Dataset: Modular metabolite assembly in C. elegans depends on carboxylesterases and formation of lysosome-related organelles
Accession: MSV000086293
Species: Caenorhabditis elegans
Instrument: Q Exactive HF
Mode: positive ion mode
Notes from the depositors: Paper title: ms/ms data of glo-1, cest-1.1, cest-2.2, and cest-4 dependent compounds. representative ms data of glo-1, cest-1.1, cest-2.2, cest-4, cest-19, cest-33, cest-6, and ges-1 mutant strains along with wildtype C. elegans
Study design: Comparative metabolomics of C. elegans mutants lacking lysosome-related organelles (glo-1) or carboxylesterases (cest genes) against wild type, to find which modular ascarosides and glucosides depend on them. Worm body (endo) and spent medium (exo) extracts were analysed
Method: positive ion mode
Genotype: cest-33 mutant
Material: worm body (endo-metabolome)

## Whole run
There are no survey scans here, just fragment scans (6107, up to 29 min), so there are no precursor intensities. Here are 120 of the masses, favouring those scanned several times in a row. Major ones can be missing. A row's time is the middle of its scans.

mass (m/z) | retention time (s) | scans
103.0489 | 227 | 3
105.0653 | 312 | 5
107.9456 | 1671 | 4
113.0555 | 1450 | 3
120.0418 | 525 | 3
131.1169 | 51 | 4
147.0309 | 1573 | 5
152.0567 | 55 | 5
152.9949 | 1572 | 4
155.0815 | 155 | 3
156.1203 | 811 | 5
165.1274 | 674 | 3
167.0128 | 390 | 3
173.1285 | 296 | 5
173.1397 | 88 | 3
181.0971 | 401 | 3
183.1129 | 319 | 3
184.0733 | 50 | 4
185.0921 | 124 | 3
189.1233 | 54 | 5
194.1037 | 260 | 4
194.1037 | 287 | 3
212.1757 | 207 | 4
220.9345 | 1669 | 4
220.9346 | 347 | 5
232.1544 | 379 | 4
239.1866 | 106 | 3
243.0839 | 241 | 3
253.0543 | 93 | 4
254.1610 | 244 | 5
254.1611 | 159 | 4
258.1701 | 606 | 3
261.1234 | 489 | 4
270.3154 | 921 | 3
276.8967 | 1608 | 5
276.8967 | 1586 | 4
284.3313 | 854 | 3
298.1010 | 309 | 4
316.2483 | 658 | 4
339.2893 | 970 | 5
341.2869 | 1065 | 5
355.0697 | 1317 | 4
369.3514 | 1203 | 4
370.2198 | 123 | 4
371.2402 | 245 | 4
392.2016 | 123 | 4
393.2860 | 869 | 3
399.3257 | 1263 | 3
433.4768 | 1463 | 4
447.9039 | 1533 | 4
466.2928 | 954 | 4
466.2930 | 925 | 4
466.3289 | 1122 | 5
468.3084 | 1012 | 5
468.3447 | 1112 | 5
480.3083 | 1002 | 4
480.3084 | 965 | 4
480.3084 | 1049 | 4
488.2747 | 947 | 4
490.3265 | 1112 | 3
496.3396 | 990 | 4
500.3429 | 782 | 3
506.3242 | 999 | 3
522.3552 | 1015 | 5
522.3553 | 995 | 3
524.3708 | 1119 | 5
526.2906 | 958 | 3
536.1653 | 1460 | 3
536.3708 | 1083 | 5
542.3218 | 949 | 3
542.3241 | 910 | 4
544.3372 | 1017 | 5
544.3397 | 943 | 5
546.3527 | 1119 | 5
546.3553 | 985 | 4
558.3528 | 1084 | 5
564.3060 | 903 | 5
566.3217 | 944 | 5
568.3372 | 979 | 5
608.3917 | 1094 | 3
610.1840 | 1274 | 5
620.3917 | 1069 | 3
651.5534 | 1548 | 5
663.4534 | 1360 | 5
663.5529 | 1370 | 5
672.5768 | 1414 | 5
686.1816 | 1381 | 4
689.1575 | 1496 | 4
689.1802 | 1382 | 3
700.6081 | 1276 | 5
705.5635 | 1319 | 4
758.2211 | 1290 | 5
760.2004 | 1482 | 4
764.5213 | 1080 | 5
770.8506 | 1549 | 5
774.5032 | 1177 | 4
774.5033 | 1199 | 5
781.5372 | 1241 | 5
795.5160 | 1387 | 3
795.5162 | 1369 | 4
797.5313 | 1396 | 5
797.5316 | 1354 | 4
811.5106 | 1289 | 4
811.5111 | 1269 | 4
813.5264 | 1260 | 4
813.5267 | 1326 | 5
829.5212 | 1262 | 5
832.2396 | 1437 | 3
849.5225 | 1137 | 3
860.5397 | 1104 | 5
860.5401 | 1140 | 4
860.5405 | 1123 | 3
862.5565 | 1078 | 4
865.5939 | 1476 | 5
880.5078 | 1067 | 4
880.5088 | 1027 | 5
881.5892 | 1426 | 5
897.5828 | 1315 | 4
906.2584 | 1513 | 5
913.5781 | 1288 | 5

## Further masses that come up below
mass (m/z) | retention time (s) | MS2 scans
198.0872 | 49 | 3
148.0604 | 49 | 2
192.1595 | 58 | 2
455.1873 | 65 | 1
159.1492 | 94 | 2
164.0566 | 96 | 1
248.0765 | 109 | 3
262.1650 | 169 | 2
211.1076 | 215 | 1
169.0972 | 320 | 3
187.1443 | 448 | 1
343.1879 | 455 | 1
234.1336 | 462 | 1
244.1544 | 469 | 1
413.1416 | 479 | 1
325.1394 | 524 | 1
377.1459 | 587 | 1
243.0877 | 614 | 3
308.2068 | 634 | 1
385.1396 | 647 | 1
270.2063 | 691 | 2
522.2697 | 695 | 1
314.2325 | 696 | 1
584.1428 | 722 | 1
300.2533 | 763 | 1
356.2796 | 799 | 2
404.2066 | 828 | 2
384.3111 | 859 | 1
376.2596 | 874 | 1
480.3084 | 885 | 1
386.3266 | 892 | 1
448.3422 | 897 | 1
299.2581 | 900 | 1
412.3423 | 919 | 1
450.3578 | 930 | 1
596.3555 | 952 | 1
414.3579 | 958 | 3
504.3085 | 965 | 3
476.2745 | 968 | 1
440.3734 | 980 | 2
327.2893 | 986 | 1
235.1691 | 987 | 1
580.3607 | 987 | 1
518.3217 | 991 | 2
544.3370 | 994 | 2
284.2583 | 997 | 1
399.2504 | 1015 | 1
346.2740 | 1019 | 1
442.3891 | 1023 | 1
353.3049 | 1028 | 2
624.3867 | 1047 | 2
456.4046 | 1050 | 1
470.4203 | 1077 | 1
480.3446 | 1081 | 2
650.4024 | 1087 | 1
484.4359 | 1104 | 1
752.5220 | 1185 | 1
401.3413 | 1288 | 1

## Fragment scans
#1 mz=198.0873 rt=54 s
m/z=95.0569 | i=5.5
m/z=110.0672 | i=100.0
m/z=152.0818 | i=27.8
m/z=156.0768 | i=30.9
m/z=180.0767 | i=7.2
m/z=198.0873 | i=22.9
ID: Likely N-Acetylhistidine, CC(=O)NC(Cc1cnc[nH]1)C(=O)O (C8H11N3O3, [M+H]+).

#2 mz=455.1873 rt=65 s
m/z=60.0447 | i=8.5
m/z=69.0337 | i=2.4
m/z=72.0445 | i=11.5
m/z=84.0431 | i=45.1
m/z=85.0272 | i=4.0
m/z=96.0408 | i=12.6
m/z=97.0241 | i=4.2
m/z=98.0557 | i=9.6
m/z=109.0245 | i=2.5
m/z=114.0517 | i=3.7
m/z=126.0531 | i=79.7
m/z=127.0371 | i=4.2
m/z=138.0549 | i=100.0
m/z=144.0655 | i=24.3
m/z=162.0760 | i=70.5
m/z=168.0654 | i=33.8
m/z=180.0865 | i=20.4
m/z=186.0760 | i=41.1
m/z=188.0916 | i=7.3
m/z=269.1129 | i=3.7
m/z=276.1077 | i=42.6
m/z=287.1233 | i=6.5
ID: [M+H]+ of C17H30N2O12: (NAG)(MUR)-None, CC(=O)NC1C(OC2C(CO)OC(O)C(N)C2OC(C)C(=O)O)OC(CO)C(O)C1O, or an isomer much like it. Confidence 0.92. Likely class: Organooxygen compounds.
Peak formulas, by exact mass: 287.1233 C12H19N2O6+ loss of C5H12O6; 188.0916 C8H14NO4+; 186.0760 C8H12NO4+; 180.0865 C6H14NO5+; 168.0654 C8H10NO3+; 162.0760 C6H12NO4+; 144.0655 C6H10NO3+; 138.0549 C7H8NO2+; 85.0272 C4H5O2+; 84.0431 C4H6NO+; 72.0445 C3H6NO+; 60.0447 C2H6NO+

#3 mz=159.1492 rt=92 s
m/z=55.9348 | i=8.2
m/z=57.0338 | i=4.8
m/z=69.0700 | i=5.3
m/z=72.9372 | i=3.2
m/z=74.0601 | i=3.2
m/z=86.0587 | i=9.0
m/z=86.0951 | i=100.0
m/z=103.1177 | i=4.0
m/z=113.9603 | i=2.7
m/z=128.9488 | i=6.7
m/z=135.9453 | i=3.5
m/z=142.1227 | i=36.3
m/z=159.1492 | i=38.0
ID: Likely C3:0 Cadaverine, CCC(=O)NCCCCCN (C8H18N2O, [M+H]+). This scan alone may not settle the call. Confidence 0.78.
Chance of each structure for C8H18N2O [M+H]+: C3:0 Cadaverine, CCC(=O)NCCCCCN (78%); other (22%)
Peak formulas, by exact mass: 159.1492 C8H19N2O+ (precursor); 142.1227 C8H16NO+ loss of NH3; 86.0951 C5H12N+ (piece *CCCCCN); 86.0587 C4H8NO+ (piece *CNC(=O)CC); 69.0700 C5H9+ loss of C3H10N2O; 57.0338 C3H5O+ loss of C5H14N2

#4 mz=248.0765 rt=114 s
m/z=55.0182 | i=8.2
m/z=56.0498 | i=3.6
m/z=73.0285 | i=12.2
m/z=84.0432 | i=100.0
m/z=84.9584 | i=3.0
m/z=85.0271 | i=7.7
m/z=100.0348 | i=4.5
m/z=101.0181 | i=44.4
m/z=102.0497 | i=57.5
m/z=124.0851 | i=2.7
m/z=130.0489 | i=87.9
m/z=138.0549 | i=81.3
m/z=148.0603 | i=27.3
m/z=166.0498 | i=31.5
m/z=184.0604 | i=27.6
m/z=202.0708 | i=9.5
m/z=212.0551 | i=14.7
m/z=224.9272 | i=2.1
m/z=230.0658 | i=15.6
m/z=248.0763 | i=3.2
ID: [M+H]+ of C9H13NO7; best candidate, uncertain: N(2)-Succinylglutamate, O=C(O)CCC(=O)NC(CCC(=O)O)C(=O)O. Confidence 0.64. Likely class: Carboxylic acids and derivatives.
Chance of each structure for C9H13NO7 [M+H]+: N(2)-Succinylglutamate, O=C(O)CCC(=O)NC(CCC(=O)O)C(=O)O (64%); other (36%)
Peak formulas, by exact mass: 248.0763 C9H14NO7+ (precursor); 230.0658 C9H12NO6+ loss of H2O; 212.0551 C9H10NO5+ loss of 2 H2O; 202.0708 C8H12NO5+ loss of CH2O2; 184.0604 C8H10NO4+ loss of CH2O2 + H2O; 166.0498 C8H8NO3+; 148.0603 C5H10NO4+ loss of C4H4O3; 138.0549 C7H8NO2+ loss of C2H6O5; 130.0489 C5H8NO3+ loss of C4H6O4; 85.0271 C4H5O2+ loss of C5H9NO5; 84.0432 C4H6NO+ loss of C5H8O6; 73.0285 C3H5O2+ loss of C6H9NO5; 55.0182 C3H3O+ loss of C6H11NO6

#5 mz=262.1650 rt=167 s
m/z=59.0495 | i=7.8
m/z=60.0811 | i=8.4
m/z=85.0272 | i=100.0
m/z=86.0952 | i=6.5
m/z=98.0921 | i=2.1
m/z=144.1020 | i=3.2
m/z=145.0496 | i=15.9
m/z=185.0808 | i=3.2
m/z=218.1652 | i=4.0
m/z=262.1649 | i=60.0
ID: [M+H]+ of CAR 5:0;O, C12H23NO5 (rule-based lipid annotation). Only the carbons, unsaturation and extra oxygens of the chain are known.
Peak formulas, by exact mass: 262.1649 C12H24NO5+ (precursor); 145.0496 C6H9O4+ loss of C6H15NO; 86.0952 C5H12N+ loss of C7H12O5; 85.0272 C4H5O2+ loss of C8H19NO3; 60.0811 C3H10N+; 59.0495 C3H7O+

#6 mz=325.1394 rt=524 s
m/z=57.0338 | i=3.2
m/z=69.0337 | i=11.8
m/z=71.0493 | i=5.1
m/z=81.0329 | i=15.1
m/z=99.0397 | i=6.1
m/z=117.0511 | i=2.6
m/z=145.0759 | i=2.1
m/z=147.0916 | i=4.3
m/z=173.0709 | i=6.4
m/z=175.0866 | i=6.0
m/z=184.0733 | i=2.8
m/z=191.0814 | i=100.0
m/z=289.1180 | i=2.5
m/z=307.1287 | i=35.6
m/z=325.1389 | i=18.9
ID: [M+H]+ of C15H20N2O6: Quinoxalinedione + 2Methyl +, Cc1cc2[nH]c(=O)c(=O)n(CC(O)C(O)C(O)CO)c2cc1C, or an isomer much like it. Confidence 0.93. Likely class: Diazanaphthalenes.
Chance of each structure for C15H20N2O6 [M+H]+: Quinoxalinedione + 2Methyl +, Cc1cc2[nH]c(=O)c(=O)n(CC(O)C(O)C(O)CO)c2cc1C (42%); other (58%)
Peak formulas, by exact mass: 325.1389 C15H21N2O6+ (precursor); 191.0814 C10H11N2O2+ loss of C5H10O4; 175.0866 C10H11N2O+ loss of C5H10O5; 173.0709 C10H9N2O+ loss of C5H12O5; 147.0916 C9H11N2+ loss of C6H10O6; 81.0329 C5H5O+; 71.0493 C4H7O+; 69.0337 C4H5O+

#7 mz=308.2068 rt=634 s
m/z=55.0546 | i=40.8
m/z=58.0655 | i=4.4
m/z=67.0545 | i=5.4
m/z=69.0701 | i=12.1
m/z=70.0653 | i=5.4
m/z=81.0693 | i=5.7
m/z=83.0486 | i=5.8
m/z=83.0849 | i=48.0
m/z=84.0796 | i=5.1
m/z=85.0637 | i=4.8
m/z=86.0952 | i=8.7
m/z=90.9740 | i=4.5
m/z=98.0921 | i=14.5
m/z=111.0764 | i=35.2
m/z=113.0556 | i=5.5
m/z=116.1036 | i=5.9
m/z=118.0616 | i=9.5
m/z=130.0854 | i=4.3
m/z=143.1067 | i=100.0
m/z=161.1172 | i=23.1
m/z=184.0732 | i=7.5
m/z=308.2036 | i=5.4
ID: Tentatively COC(=O)CCCCC(C)OC1OC(C)C(O)CC1O or a related isomer (C14H26O6, [M+NH4]+). Confidence 0.50.
Chance of each structure for C14H26O6 [M+NH4]+: COC(=O)CCCCC(C)OC1OC(C)C(O)CC1O (41%); other (59%)
Peak formulas, by exact mass: 308.2036 C14H30NO6+ (precursor); 161.1172 C8H17O3+ loss of C6H13NO3; 143.1067 C8H15O2+ loss of C6H15NO4; 85.0637 C5H9O+; 83.0849 C6H11+; 83.0486 C5H7O+; 81.0693 C6H9+; 69.0701 C5H9+; 67.0545 C5H7+; 55.0546 C4H7+

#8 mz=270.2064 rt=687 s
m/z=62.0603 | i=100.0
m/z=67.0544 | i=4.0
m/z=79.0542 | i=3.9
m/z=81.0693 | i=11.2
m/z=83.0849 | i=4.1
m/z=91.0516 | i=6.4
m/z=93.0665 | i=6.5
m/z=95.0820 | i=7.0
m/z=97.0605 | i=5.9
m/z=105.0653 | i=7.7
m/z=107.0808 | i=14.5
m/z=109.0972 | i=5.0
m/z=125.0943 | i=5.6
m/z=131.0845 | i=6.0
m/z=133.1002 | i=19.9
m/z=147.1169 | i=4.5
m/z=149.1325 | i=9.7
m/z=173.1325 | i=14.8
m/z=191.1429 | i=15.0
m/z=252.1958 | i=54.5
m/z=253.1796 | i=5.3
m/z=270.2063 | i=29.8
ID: Tentatively the lipid NAE 13:2;O (C15H27NO3, [M+H]+). Confidence 0.77.
Peak formulas, by exact mass: 270.2063 C15H28NO3+ (precursor); 191.1429 C13H19O+; 173.1325 C13H17+; 149.1325 C11H17+ loss of C4H11NO3; 147.1169 C11H15+; 133.1002 C10H13+; 131.0845 C10H11+; 83.0849 C6H11+ loss of C9H17NO3; 81.0693 C6H9+ loss of C9H19NO3; 62.0603 C2H8NO+

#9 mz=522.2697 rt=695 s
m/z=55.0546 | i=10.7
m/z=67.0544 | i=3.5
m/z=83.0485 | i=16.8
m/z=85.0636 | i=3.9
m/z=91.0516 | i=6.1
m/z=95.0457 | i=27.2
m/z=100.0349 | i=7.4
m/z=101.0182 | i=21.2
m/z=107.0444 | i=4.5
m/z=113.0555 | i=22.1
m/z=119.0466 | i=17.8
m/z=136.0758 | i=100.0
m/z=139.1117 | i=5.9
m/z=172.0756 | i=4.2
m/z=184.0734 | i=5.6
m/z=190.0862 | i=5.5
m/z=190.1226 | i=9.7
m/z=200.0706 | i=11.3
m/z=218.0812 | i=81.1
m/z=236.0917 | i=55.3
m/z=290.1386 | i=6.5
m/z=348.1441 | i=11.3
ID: Tentatively osas#10, CC(CCCCCCC(=O)O)OC1OC(C)C(OC(=O)CCC(=O)NCC(O)c2ccc(O)cc2)CC1O or a related isomer (C27H41NO10, [M+H-H2O]+).

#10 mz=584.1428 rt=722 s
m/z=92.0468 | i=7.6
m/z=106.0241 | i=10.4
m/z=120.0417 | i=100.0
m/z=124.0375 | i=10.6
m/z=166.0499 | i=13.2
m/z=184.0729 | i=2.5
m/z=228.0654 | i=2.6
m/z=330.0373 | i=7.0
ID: Tentatively Nc1ccccc1C(=O)OC1C(OP(=O)(O)O)C(O)C(COC(=O)c2cccnc2)OC1n1ccc2ccccc21 or a related isomer (C27H26N3O10P, [M+H]+). Confidence 0.52. Likely class: Indoles and derivatives.
Chance of each structure for C27H26N3O10P [M+H]+: Nc1ccccc1C(=O)OC1C(OP(=O)(O)O)C(O)C(COC(=O)c2cccnc2)OC1n1ccc2ccccc21 (23%); Nc1ccccc1C(=O)OCC1OC(n2ccc3ccccc32)C(OC(=O)c2cccnc2)C(OP(=O)(O)O)C1O (11%); other (66%)
Peak formulas, by exact mass: 166.0499 C8H8NO3+

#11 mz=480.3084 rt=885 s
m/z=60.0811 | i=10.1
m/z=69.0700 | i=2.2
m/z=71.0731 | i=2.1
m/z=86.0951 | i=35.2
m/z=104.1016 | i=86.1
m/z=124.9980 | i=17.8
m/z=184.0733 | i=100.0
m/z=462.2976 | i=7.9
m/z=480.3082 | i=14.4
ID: Tentatively the lipid LPC 15:1 (C23H46NO7P, [M+H]+). Confidence 0.57.
Peak formulas, by exact mass: 480.3082 C23H47NO7P+ (precursor); 184.0733 C5H15NO4P+; 86.0951 C5H12N+; 60.0811 C3H10N+

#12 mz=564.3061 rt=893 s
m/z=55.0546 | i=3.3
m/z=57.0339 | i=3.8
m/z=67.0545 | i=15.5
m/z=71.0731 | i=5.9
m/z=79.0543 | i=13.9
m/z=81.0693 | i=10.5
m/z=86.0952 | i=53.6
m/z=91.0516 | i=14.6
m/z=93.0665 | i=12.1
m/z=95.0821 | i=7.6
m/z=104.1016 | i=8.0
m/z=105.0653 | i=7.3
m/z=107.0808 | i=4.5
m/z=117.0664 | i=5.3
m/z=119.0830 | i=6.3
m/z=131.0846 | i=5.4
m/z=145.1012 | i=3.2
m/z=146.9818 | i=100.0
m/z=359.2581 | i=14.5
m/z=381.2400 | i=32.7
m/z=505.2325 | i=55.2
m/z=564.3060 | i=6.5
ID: Likely the lipid LPC 20:5 (C28H48NO7P, [M+Na]+). Confidence 0.81.
Peak formulas, by exact mass: 564.3060 C28H48NNaO7P+ (precursor); 381.2400 C25H33O3+; 359.2581 C26H33N+•; 146.9818 C2H5NaO4P+; 131.0846 C10H11+; 86.0952 C5H12N+; 81.0693 C6H9+; 79.0543 C6H7+; 67.0545 C5H7+

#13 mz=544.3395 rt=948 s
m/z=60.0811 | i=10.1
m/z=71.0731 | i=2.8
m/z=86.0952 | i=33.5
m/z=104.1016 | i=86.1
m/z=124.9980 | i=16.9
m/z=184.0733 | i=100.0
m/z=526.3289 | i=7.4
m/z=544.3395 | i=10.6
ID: Likely the lipid LPC 20:4 (C28H50NO7P, [M+H]+). Another ion of the same compound would help confirm this. Confidence 0.83.
Peak formulas, by exact mass: 544.3395 C28H51NO7P+ (precursor); 184.0733 C5H15NO4P+; 86.0952 C5H12N+; 60.0811 C3H10N+

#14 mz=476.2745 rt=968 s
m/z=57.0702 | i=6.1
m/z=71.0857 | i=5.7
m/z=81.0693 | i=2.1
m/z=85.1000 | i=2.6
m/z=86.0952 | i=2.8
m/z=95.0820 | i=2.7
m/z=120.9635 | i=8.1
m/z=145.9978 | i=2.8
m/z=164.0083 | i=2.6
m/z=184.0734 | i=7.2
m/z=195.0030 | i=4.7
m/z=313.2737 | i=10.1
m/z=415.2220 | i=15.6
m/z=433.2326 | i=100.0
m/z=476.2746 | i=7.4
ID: Tentatively the lipid LPE 16:0 (C21H44NO7P, [M+Na]+).

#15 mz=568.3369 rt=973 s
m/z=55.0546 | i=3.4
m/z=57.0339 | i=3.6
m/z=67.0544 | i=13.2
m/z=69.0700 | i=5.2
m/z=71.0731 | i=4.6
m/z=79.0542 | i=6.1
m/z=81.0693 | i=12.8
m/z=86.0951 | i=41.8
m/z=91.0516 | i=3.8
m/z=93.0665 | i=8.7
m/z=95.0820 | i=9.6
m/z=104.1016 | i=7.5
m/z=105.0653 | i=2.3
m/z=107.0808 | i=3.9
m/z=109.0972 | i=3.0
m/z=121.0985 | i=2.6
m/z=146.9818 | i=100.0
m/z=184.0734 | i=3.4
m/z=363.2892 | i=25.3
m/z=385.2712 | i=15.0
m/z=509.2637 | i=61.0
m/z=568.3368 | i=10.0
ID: [M+Na]+ of LPC 20:3, C28H52NO7P. Confidence 0.91.
Peak formulas, by exact mass: 568.3368 C28H52NNaO7P+ (precursor); 385.2712 C25H37O3+; 363.2892 C26H37N+•; 146.9818 C2H5NaO4P+; 86.0951 C5H12N+; 81.0693 C6H9+; 79.0542 C6H7+; 69.0700 C5H9+; 67.0544 C5H7+

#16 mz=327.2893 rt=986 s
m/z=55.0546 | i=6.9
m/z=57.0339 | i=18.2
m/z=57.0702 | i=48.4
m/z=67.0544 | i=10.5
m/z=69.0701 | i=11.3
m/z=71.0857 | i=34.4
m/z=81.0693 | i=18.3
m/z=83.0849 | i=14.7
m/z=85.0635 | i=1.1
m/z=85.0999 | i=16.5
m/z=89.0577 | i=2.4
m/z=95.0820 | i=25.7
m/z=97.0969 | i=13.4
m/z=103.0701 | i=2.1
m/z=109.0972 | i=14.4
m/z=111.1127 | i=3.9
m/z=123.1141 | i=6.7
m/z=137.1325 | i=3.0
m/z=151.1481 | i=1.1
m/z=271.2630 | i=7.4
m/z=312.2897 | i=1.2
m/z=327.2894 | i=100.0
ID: [M+H-H2O]+ of MG 17:0, C20H40O4. Confidence 0.94.
Peak formulas, by exact mass: 327.2894 C20H39O3+ (precursor); 137.1325 C10H17+ loss of C10H22O3; 85.0999 C6H13+; 83.0849 C6H11+; 81.0693 C6H9+; 71.0857 C5H11+; 69.0701 C5H9+; 67.0544 C5H7+; 57.0702 C4H9+; 57.0339 C3H5O+; 55.0546 C4H7+

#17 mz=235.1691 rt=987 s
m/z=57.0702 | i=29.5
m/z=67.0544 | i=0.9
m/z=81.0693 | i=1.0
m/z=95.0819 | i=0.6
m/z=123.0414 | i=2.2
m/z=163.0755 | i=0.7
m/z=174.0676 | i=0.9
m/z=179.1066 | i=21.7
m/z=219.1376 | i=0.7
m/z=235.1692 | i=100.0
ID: Tentatively 3,5-Ditert-butyl-4-hydroxybenzaldehyde, CC(C)(C)c1cc(C=O)cc(C(C)(C)C)c1O or a related isomer (C15H22O2, [M+H]+). Confidence 0.58.
Chance of each structure for C15H22O2 [M+H]+: 3,5-Ditert-butyl-4-hydroxybenzaldehyde, CC(C)(C)c1cc(C=O)cc(C(C)(C)C)c1O (44%); 3,5-Di-tert-butylsalicylaldehyde, CC(C)(C)c1cc(C=O)c(O)c(C(C)(C)C)c1 (6%); other (50%)
Peak formulas, by exact mass: 235.1692 C15H23O2+ (precursor); 179.1066 C11H15O2+ loss of C4H8; 57.0702 C4H9+ loss of C11H14O2

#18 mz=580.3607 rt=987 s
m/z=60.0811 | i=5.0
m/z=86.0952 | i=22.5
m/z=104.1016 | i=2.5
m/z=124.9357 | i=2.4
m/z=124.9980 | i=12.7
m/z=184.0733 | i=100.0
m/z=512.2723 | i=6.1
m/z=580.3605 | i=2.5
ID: Tentatively the lipid PC 20:1;O (C28H54NO9P, [M+H]+). This spectrum alone may not be enough to confirm it. Confidence 0.55.
Peak formulas, by exact mass: 580.3605 C28H55NO9P+ (precursor); 184.0733 C5H15NO4P+; 86.0952 C5H12N+; 60.0811 C3H10N+

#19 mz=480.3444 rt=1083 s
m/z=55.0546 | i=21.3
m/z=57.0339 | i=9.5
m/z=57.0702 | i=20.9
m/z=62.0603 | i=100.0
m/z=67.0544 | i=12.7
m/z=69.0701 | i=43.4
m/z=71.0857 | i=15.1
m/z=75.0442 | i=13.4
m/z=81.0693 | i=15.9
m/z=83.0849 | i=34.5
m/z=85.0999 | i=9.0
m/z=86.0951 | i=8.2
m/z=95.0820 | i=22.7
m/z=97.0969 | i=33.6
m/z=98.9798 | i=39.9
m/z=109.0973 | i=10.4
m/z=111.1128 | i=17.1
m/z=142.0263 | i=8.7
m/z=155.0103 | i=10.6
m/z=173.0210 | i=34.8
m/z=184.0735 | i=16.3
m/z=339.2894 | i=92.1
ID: Tentatively the lipid LPE O-19:1 (C24H50NO6P, [M+H]+). Another ion of the same compound would help confirm this. Confidence 0.73.
Peak formulas, by exact mass: 173.0210 C3H10O6P+; 155.0103 C3H8O5P+; 142.0263 C2H9NO4P+; 86.0951 C5H12N+; 85.0999 C6H13+; 83.0849 C6H11+; 81.0693 C6H9+; 75.0442 C3H7O2+; 71.0857 C5H11+; 69.0701 C5H9+; 67.0544 C5H7+; 62.0603 C2H8NO+; 57.0702 C4H9+; 57.0339 C3H5O+; 55.0546 C4H7+

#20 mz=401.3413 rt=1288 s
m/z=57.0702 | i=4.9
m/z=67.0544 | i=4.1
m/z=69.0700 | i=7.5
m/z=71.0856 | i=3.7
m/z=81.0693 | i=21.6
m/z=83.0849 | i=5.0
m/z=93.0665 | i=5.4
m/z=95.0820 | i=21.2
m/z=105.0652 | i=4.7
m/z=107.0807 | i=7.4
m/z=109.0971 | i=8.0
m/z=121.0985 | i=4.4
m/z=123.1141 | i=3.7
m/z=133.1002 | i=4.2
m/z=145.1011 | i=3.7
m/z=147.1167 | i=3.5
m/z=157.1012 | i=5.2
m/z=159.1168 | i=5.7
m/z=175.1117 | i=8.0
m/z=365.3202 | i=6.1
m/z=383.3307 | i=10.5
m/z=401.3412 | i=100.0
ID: Likely 7-Oxocholesterol, CC(C)CCCC(C)C1CCC2C3C(=O)C=C4CC(O)CCC4(C)C3CCC12C or a close isomer (C27H44O2, [M+H]+). Confidence 0.76. Likely class: Steroids and steroid derivatives.
Chance of each structure for C27H44O2 [M+H]+: 7-Oxocholesterol, CC(C)CCCC(C)C1CCC2C3C(=O)C=C4CC(O)CCC4(C)C3CCC12C (35%); CC(C)CCCC(C)C1CCC2C3C(=O)C4OC45CCCCC5(C)C3CCC12C (6%); CC(C)CCCC(C)C1CCC2C3C(C=O)=C4CC(O)CCC4(C)C3CCC12C (4%); CC(C)CCCC(C)C1CCC2C3C(=O)C=C4CCCC(O)C4(C)C3CCC12C (4%); CC(C)CCCC(C)C1CCC2C3=C(CCC21C)C1(C)CCC(O)CC1C(=O)C3 (in silico) (3%); other (48%)
Peak formulas, by exact mass: 401.3412 C27H45O2+ (precursor); 175.1117 C12H15O+; 159.1168 C12H15+; 157.1012 C12H13+; 147.1167 C11H15+; 145.1011 C11H13+; 133.1002 C10H13+; 83.0849 C6H11+; 81.0693 C6H9+; 71.0856 C5H11+; 69.0700 C5H9+; 67.0544 C5H7+; 57.0702 C4H9+

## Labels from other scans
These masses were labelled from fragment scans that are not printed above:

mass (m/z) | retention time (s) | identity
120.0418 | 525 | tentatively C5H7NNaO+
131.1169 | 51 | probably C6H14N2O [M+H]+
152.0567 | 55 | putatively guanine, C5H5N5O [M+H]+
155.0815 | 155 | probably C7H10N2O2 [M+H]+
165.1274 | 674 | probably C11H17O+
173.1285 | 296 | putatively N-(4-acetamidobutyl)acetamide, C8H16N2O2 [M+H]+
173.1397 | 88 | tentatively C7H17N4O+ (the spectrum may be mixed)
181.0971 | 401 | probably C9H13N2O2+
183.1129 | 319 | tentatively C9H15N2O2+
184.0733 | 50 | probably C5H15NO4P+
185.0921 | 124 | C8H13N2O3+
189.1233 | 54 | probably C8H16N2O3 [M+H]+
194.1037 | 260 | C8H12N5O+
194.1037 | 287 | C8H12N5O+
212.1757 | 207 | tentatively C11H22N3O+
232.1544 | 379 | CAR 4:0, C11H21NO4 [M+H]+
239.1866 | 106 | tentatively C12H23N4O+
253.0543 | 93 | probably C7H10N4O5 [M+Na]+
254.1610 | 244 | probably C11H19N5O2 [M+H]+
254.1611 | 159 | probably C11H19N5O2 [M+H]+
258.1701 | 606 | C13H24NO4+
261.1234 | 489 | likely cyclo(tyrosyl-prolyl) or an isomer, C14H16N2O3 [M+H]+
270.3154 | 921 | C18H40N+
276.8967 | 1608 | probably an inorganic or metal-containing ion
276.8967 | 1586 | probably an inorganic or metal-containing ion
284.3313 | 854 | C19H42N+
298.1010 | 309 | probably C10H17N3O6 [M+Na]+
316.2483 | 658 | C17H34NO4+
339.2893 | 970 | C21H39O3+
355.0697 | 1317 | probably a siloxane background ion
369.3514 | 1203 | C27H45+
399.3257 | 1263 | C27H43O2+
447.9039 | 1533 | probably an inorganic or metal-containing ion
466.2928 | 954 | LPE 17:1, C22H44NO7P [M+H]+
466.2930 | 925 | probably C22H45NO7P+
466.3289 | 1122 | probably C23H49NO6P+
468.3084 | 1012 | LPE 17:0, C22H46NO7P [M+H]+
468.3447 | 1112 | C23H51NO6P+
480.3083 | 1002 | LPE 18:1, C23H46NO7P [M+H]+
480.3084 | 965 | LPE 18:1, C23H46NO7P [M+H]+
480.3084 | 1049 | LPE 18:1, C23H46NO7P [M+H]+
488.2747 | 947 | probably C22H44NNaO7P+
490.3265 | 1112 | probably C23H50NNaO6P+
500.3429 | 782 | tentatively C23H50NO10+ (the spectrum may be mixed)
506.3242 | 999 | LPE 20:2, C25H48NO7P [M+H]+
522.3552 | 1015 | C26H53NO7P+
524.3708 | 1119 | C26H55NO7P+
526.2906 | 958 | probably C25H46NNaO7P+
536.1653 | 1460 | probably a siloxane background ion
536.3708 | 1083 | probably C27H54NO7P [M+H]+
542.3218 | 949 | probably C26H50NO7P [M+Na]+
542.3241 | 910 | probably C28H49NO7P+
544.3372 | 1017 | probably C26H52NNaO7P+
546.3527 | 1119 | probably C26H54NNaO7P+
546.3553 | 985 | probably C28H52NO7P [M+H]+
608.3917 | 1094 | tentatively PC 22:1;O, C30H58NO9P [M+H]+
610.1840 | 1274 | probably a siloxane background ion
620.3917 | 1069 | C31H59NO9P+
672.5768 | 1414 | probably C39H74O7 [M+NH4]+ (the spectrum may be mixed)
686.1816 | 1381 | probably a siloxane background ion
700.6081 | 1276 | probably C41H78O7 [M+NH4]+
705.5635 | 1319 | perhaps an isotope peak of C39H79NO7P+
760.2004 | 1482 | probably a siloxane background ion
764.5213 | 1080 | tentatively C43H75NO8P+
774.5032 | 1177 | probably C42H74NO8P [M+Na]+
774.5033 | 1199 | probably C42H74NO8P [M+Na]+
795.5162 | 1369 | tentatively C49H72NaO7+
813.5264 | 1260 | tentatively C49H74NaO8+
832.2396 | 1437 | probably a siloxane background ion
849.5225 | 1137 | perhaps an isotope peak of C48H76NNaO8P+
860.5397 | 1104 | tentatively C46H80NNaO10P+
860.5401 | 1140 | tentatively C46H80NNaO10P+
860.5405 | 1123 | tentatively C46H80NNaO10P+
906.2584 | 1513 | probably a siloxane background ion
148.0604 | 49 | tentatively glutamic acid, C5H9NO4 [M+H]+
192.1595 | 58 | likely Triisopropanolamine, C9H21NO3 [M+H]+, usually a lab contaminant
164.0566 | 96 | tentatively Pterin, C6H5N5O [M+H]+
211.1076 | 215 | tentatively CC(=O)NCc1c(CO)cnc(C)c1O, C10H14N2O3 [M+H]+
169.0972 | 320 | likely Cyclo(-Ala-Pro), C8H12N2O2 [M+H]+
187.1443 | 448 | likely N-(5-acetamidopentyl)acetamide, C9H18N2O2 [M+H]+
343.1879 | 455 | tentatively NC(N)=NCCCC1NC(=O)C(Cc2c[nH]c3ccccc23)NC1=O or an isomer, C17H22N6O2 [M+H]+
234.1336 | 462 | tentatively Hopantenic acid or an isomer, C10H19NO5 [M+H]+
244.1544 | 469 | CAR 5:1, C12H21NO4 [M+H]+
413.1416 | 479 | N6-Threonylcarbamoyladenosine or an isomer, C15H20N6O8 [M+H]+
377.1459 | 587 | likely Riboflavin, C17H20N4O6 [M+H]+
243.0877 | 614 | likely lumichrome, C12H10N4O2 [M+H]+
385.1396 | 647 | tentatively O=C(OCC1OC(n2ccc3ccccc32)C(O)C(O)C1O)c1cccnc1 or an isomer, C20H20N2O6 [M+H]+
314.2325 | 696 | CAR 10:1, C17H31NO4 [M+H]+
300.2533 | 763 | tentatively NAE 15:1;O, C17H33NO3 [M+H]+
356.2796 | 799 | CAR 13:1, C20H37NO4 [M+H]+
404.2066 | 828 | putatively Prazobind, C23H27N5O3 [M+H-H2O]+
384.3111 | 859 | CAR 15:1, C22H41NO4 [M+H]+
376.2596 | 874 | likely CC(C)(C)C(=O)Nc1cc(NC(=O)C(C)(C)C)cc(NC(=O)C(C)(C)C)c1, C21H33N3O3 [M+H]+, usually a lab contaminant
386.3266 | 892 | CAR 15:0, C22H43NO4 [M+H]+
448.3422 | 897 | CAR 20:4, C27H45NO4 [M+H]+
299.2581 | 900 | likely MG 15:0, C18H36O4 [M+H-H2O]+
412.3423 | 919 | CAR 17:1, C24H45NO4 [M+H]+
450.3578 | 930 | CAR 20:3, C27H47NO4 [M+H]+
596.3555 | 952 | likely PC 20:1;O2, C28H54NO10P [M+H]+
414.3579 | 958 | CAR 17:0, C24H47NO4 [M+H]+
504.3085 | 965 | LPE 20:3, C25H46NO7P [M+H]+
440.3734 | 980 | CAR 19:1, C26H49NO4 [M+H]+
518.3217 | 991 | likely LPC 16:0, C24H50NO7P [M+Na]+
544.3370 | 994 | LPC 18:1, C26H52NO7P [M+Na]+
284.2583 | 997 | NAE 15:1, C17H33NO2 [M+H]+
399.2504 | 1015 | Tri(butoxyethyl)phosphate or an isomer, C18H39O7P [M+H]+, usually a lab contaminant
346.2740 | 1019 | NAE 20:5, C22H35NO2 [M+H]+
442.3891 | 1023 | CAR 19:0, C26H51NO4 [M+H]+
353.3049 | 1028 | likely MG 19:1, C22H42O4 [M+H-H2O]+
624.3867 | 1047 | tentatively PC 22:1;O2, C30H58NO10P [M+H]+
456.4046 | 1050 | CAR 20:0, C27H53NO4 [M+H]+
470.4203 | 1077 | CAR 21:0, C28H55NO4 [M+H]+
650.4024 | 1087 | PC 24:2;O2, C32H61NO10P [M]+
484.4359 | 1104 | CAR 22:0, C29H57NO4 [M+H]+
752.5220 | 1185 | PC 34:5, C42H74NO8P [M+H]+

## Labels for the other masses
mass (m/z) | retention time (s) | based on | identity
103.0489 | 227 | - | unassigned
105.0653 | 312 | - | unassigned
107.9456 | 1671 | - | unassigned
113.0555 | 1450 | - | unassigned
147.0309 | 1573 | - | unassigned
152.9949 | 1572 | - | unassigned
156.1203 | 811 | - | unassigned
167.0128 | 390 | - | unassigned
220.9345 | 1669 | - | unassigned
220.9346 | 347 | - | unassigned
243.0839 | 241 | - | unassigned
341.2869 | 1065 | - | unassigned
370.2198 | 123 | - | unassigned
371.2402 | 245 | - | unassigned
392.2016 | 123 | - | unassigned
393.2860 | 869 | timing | probably [M+NH4]+ of the molecule that gives 376.2596 (C21H33N3O3), usually a lab contaminant
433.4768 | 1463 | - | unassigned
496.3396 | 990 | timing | probably [M+H]+ of the molecule that gives 518.3217 (likely LPC 16:0)
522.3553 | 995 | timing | probably [M+H]+ of the molecule that gives 544.3370 (LPC 18:1)
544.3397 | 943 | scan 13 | likely LPC 20:4, C28H50NO7P [M+H]+
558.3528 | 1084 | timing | probably [M+Na]+ of the molecule that gives 536.3708 (C27H54NO7P)
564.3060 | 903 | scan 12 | likely LPC 20:5, C28H48NO7P [M+Na]+
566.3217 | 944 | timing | probably [M+Na]+ of the molecule that gives 544.3397 (likely LPC 20:4)
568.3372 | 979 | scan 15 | LPC 20:3, C28H52NO7P [M+Na]+
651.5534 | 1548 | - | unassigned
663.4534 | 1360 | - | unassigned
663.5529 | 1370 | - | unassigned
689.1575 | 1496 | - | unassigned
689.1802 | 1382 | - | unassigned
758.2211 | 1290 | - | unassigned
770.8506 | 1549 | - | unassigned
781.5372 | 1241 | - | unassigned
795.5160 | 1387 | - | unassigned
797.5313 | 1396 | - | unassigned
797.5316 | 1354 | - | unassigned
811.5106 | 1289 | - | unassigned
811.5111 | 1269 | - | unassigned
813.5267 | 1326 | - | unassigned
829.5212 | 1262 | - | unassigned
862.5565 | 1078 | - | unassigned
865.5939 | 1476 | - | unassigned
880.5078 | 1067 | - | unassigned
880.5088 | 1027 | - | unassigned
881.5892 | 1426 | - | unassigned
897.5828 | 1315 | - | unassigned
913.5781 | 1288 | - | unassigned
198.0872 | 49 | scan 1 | likely N-Acetylhistidine, C8H11N3O3 [M+H]+
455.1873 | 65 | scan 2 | (NAG)(MUR)-None or an isomer, C17H30N2O12 [M+H]+
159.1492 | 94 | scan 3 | likely C3:0 Cadaverine, C8H18N2O [M+H]+
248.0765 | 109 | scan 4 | tentatively N(2)-Succinylglutamate, C9H13NO7 [M+H]+
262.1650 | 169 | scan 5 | CAR 5:0;O, C12H23NO5 [M+H]+
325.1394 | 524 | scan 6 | Quinoxalinedione + 2Methyl + or an isomer, C15H20N2O6 [M+H]+
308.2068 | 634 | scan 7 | tentatively COC(=O)CCCCC(C)OC1OC(C)C(O)CC1O or an isomer, C14H26O6 [M+NH4]+
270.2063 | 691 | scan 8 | tentatively NAE 13:2;O, C15H27NO3 [M+H]+
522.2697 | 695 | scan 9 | tentatively osas#10 or an isomer, C27H41NO10 [M+H-H2O]+
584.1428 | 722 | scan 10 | tentatively Nc1ccccc1C(=O)OC1C(OP(=O)(O)O)C(O)C(COC(=O)c2cccnc2)OC1n1ccc2ccccc21 or an isomer, C27H26N3O10P [M+H]+
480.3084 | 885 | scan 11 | tentatively LPC 15:1, C23H46NO7P [M+H]+
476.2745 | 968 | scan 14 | tentatively LPE 16:0, C21H44NO7P [M+Na]+
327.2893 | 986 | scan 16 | MG 17:0, C20H40O4 [M+H-H2O]+
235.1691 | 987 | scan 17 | tentatively 3,5-Ditert-butyl-4-hydroxybenzaldehyde or an isomer, C15H22O2 [M+H]+, usually a lab contaminant
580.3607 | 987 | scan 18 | tentatively PC 20:1;O, C28H54NO9P [M+H]+
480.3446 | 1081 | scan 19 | tentatively LPE O-19:1, C24H50NO6P [M+H]+
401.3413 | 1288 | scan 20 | likely 7-Oxocholesterol or an isomer, C27H44O2 [M+H]+

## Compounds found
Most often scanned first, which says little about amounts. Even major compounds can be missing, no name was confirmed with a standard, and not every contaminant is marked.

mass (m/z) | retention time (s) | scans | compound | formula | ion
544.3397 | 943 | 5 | likely LPC 20:4 | C28H50NO7P | [M+H]+
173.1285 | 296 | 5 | putatively N-(4-acetamidobutyl)acetamide | C8H16N2O2 | [M+H]+
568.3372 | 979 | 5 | LPC 20:3 | C28H52NO7P | [M+Na]+
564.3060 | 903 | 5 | likely LPC 20:5 | C28H48NO7P | [M+Na]+
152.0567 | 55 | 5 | putatively guanine | C5H5N5O | [M+H]+
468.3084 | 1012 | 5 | LPE 17:0 | C22H46NO7P | [M+H]+
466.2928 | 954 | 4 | LPE 17:1 | C22H44NO7P | [M+H]+
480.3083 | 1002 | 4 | LPE 18:1 | C23H46NO7P | [M+H]+
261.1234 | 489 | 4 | likely cyclo(tyrosyl-prolyl) or an isomer | C14H16N2O3 | [M+H]+
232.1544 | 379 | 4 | CAR 4:0 | C11H21NO4 | [M+H]+
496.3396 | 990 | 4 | likely LPC 16:0 | C24H50NO7P | probably [M+H]+
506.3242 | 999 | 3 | LPE 20:2 | C25H48NO7P | [M+H]+
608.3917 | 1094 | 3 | tentatively PC 22:1;O | C30H58NO9P | [M+H]+
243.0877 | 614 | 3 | likely lumichrome | C12H10N4O2 | [M+H]+
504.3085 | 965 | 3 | LPE 20:3 | C25H46NO7P | [M+H]+
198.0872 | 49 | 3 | likely N-Acetylhistidine | C8H11N3O3 | [M+H]+
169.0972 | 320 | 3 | likely Cyclo(-Ala-Pro) | C8H12N2O2 | [M+H]+
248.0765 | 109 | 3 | tentatively N(2)-Succinylglutamate | C9H13NO7 | [M+H]+
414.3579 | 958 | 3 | CAR 17:0 | C24H47NO4 | [M+H]+
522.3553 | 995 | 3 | LPC 18:1 | C26H52NO7P | probably [M+H]+
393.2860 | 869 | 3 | likely CC(C)(C)C(=O)Nc1cc(NC(=O)C(C)(C)C)cc(NC(=O)C(C)(C)C)c1, usually a lab contaminant | C21H33N3O3 | probably [M+NH4]+
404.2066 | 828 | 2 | putatively Prazobind | C23H27N5O3 | [M+H-H2O]+
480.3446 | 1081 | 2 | tentatively LPE O-19:1 | C24H50NO6P | [M+H]+
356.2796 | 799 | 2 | CAR 13:1 | C20H37NO4 | [M+H]+
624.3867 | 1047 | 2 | tentatively PC 22:1;O2 | C30H58NO10P | [M+H]+
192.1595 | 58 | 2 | likely Triisopropanolamine, usually a lab contaminant | C9H21NO3 | [M+H]+
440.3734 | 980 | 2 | CAR 19:1 | C26H49NO4 | [M+H]+
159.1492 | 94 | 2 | likely C3:0 Cadaverine | C8H18N2O | [M+H]+
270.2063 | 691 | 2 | tentatively NAE 13:2;O | C15H27NO3 | [M+H]+
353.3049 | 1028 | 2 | likely MG 19:1 | C22H42O4 | [M+H-H2O]+
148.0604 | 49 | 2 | tentatively glutamic acid | C5H9NO4 | [M+H]+
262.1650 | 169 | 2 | CAR 5:0;O | C12H23NO5 | [M+H]+
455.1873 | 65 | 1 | (NAG)(MUR)-None or an isomer | C17H30N2O12 | [M+H]+
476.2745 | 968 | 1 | tentatively LPE 16:0 | C21H44NO7P | [M+Na]+
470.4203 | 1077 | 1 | CAR 21:0 | C28H55NO4 | [M+H]+
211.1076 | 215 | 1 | tentatively CC(=O)NCc1c(CO)cnc(C)c1O | C10H14N2O3 | [M+H]+
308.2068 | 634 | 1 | tentatively COC(=O)CCCCC(C)OC1OC(C)C(O)CC1O or an isomer | C14H26O6 | [M+NH4]+
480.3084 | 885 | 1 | tentatively LPC 15:1 | C23H46NO7P | [M+H]+
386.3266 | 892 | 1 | CAR 15:0 | C22H43NO4 | [M+H]+
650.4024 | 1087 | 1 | PC 24:2;O2 | C32H61NO10P | [M]+
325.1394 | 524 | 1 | Quinoxalinedione + 2Methyl + or an isomer | C15H20N2O6 | [M+H]+
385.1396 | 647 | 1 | tentatively O=C(OCC1OC(n2ccc3ccccc32)C(O)C(O)C1O)c1cccnc1 or an isomer | C20H20N2O6 | [M+H]+
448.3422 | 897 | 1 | CAR 20:4 | C27H45NO4 | [M+H]+
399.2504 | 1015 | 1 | Tri(butoxyethyl)phosphate or an isomer, usually a lab contaminant | C18H39O7P | [M+H]+
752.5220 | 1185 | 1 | PC 34:5 | C42H74NO8P | [M+H]+
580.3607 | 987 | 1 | tentatively PC 20:1;O | C28H54NO9P | [M+H]+
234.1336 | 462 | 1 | tentatively Hopantenic acid or an isomer | C10H19NO5 | [M+H]+
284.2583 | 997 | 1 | NAE 15:1 | C17H33NO2 | [M+H]+
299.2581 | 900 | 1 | likely MG 15:0 | C18H36O4 | [M+H-H2O]+
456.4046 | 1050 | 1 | CAR 20:0 | C27H53NO4 | [M+H]+
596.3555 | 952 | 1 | likely PC 20:1;O2 | C28H54NO10P | [M+H]+
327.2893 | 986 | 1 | MG 17:0 | C20H40O4 | [M+H-H2O]+
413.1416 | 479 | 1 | N6-Threonylcarbamoyladenosine or an isomer | C15H20N6O8 | [M+H]+
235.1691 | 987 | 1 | tentatively 3,5-Ditert-butyl-4-hydroxybenzaldehyde or an isomer, usually a lab contaminant | C15H22O2 | [M+H]+
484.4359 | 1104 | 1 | CAR 22:0 | C29H57NO4 | [M+H]+
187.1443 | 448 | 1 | likely N-(5-acetamidopentyl)acetamide | C9H18N2O2 | [M+H]+
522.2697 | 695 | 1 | tentatively osas#10 or an isomer | C27H41NO10 | [M+H-H2O]+
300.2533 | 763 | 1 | tentatively NAE 15:1;O | C17H33NO3 | [M+H]+
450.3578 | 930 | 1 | CAR 20:3 | C27H47NO4 | [M+H]+
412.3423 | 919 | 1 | CAR 17:1 | C24H45NO4 | [M+H]+
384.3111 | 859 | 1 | CAR 15:1 | C22H41NO4 | [M+H]+
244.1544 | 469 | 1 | CAR 5:1 | C12H21NO4 | [M+H]+
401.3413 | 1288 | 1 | likely 7-Oxocholesterol or an isomer | C27H44O2 | [M+H]+
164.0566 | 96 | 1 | tentatively Pterin | C6H5N5O | [M+H]+
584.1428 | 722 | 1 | tentatively Nc1ccccc1C(=O)OC1C(OP(=O)(O)O)C(O)C(COC(=O)c2cccnc2)OC1n1ccc2ccccc21 or an isomer | C27H26N3O10P | [M+H]+
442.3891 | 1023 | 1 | CAR 19:0 | C26H51NO4 | [M+H]+
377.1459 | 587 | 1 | likely Riboflavin | C17H20N4O6 | [M+H]+
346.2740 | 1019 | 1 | NAE 20:5 | C22H35NO2 | [M+H]+
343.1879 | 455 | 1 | tentatively NC(N)=NCCCC1NC(=O)C(Cc2c[nH]c3ccccc23)NC1=O or an isomer | C17H22N6O2 | [M+H]+
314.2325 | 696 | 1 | CAR 10:1 | C17H31NO4 | [M+H]+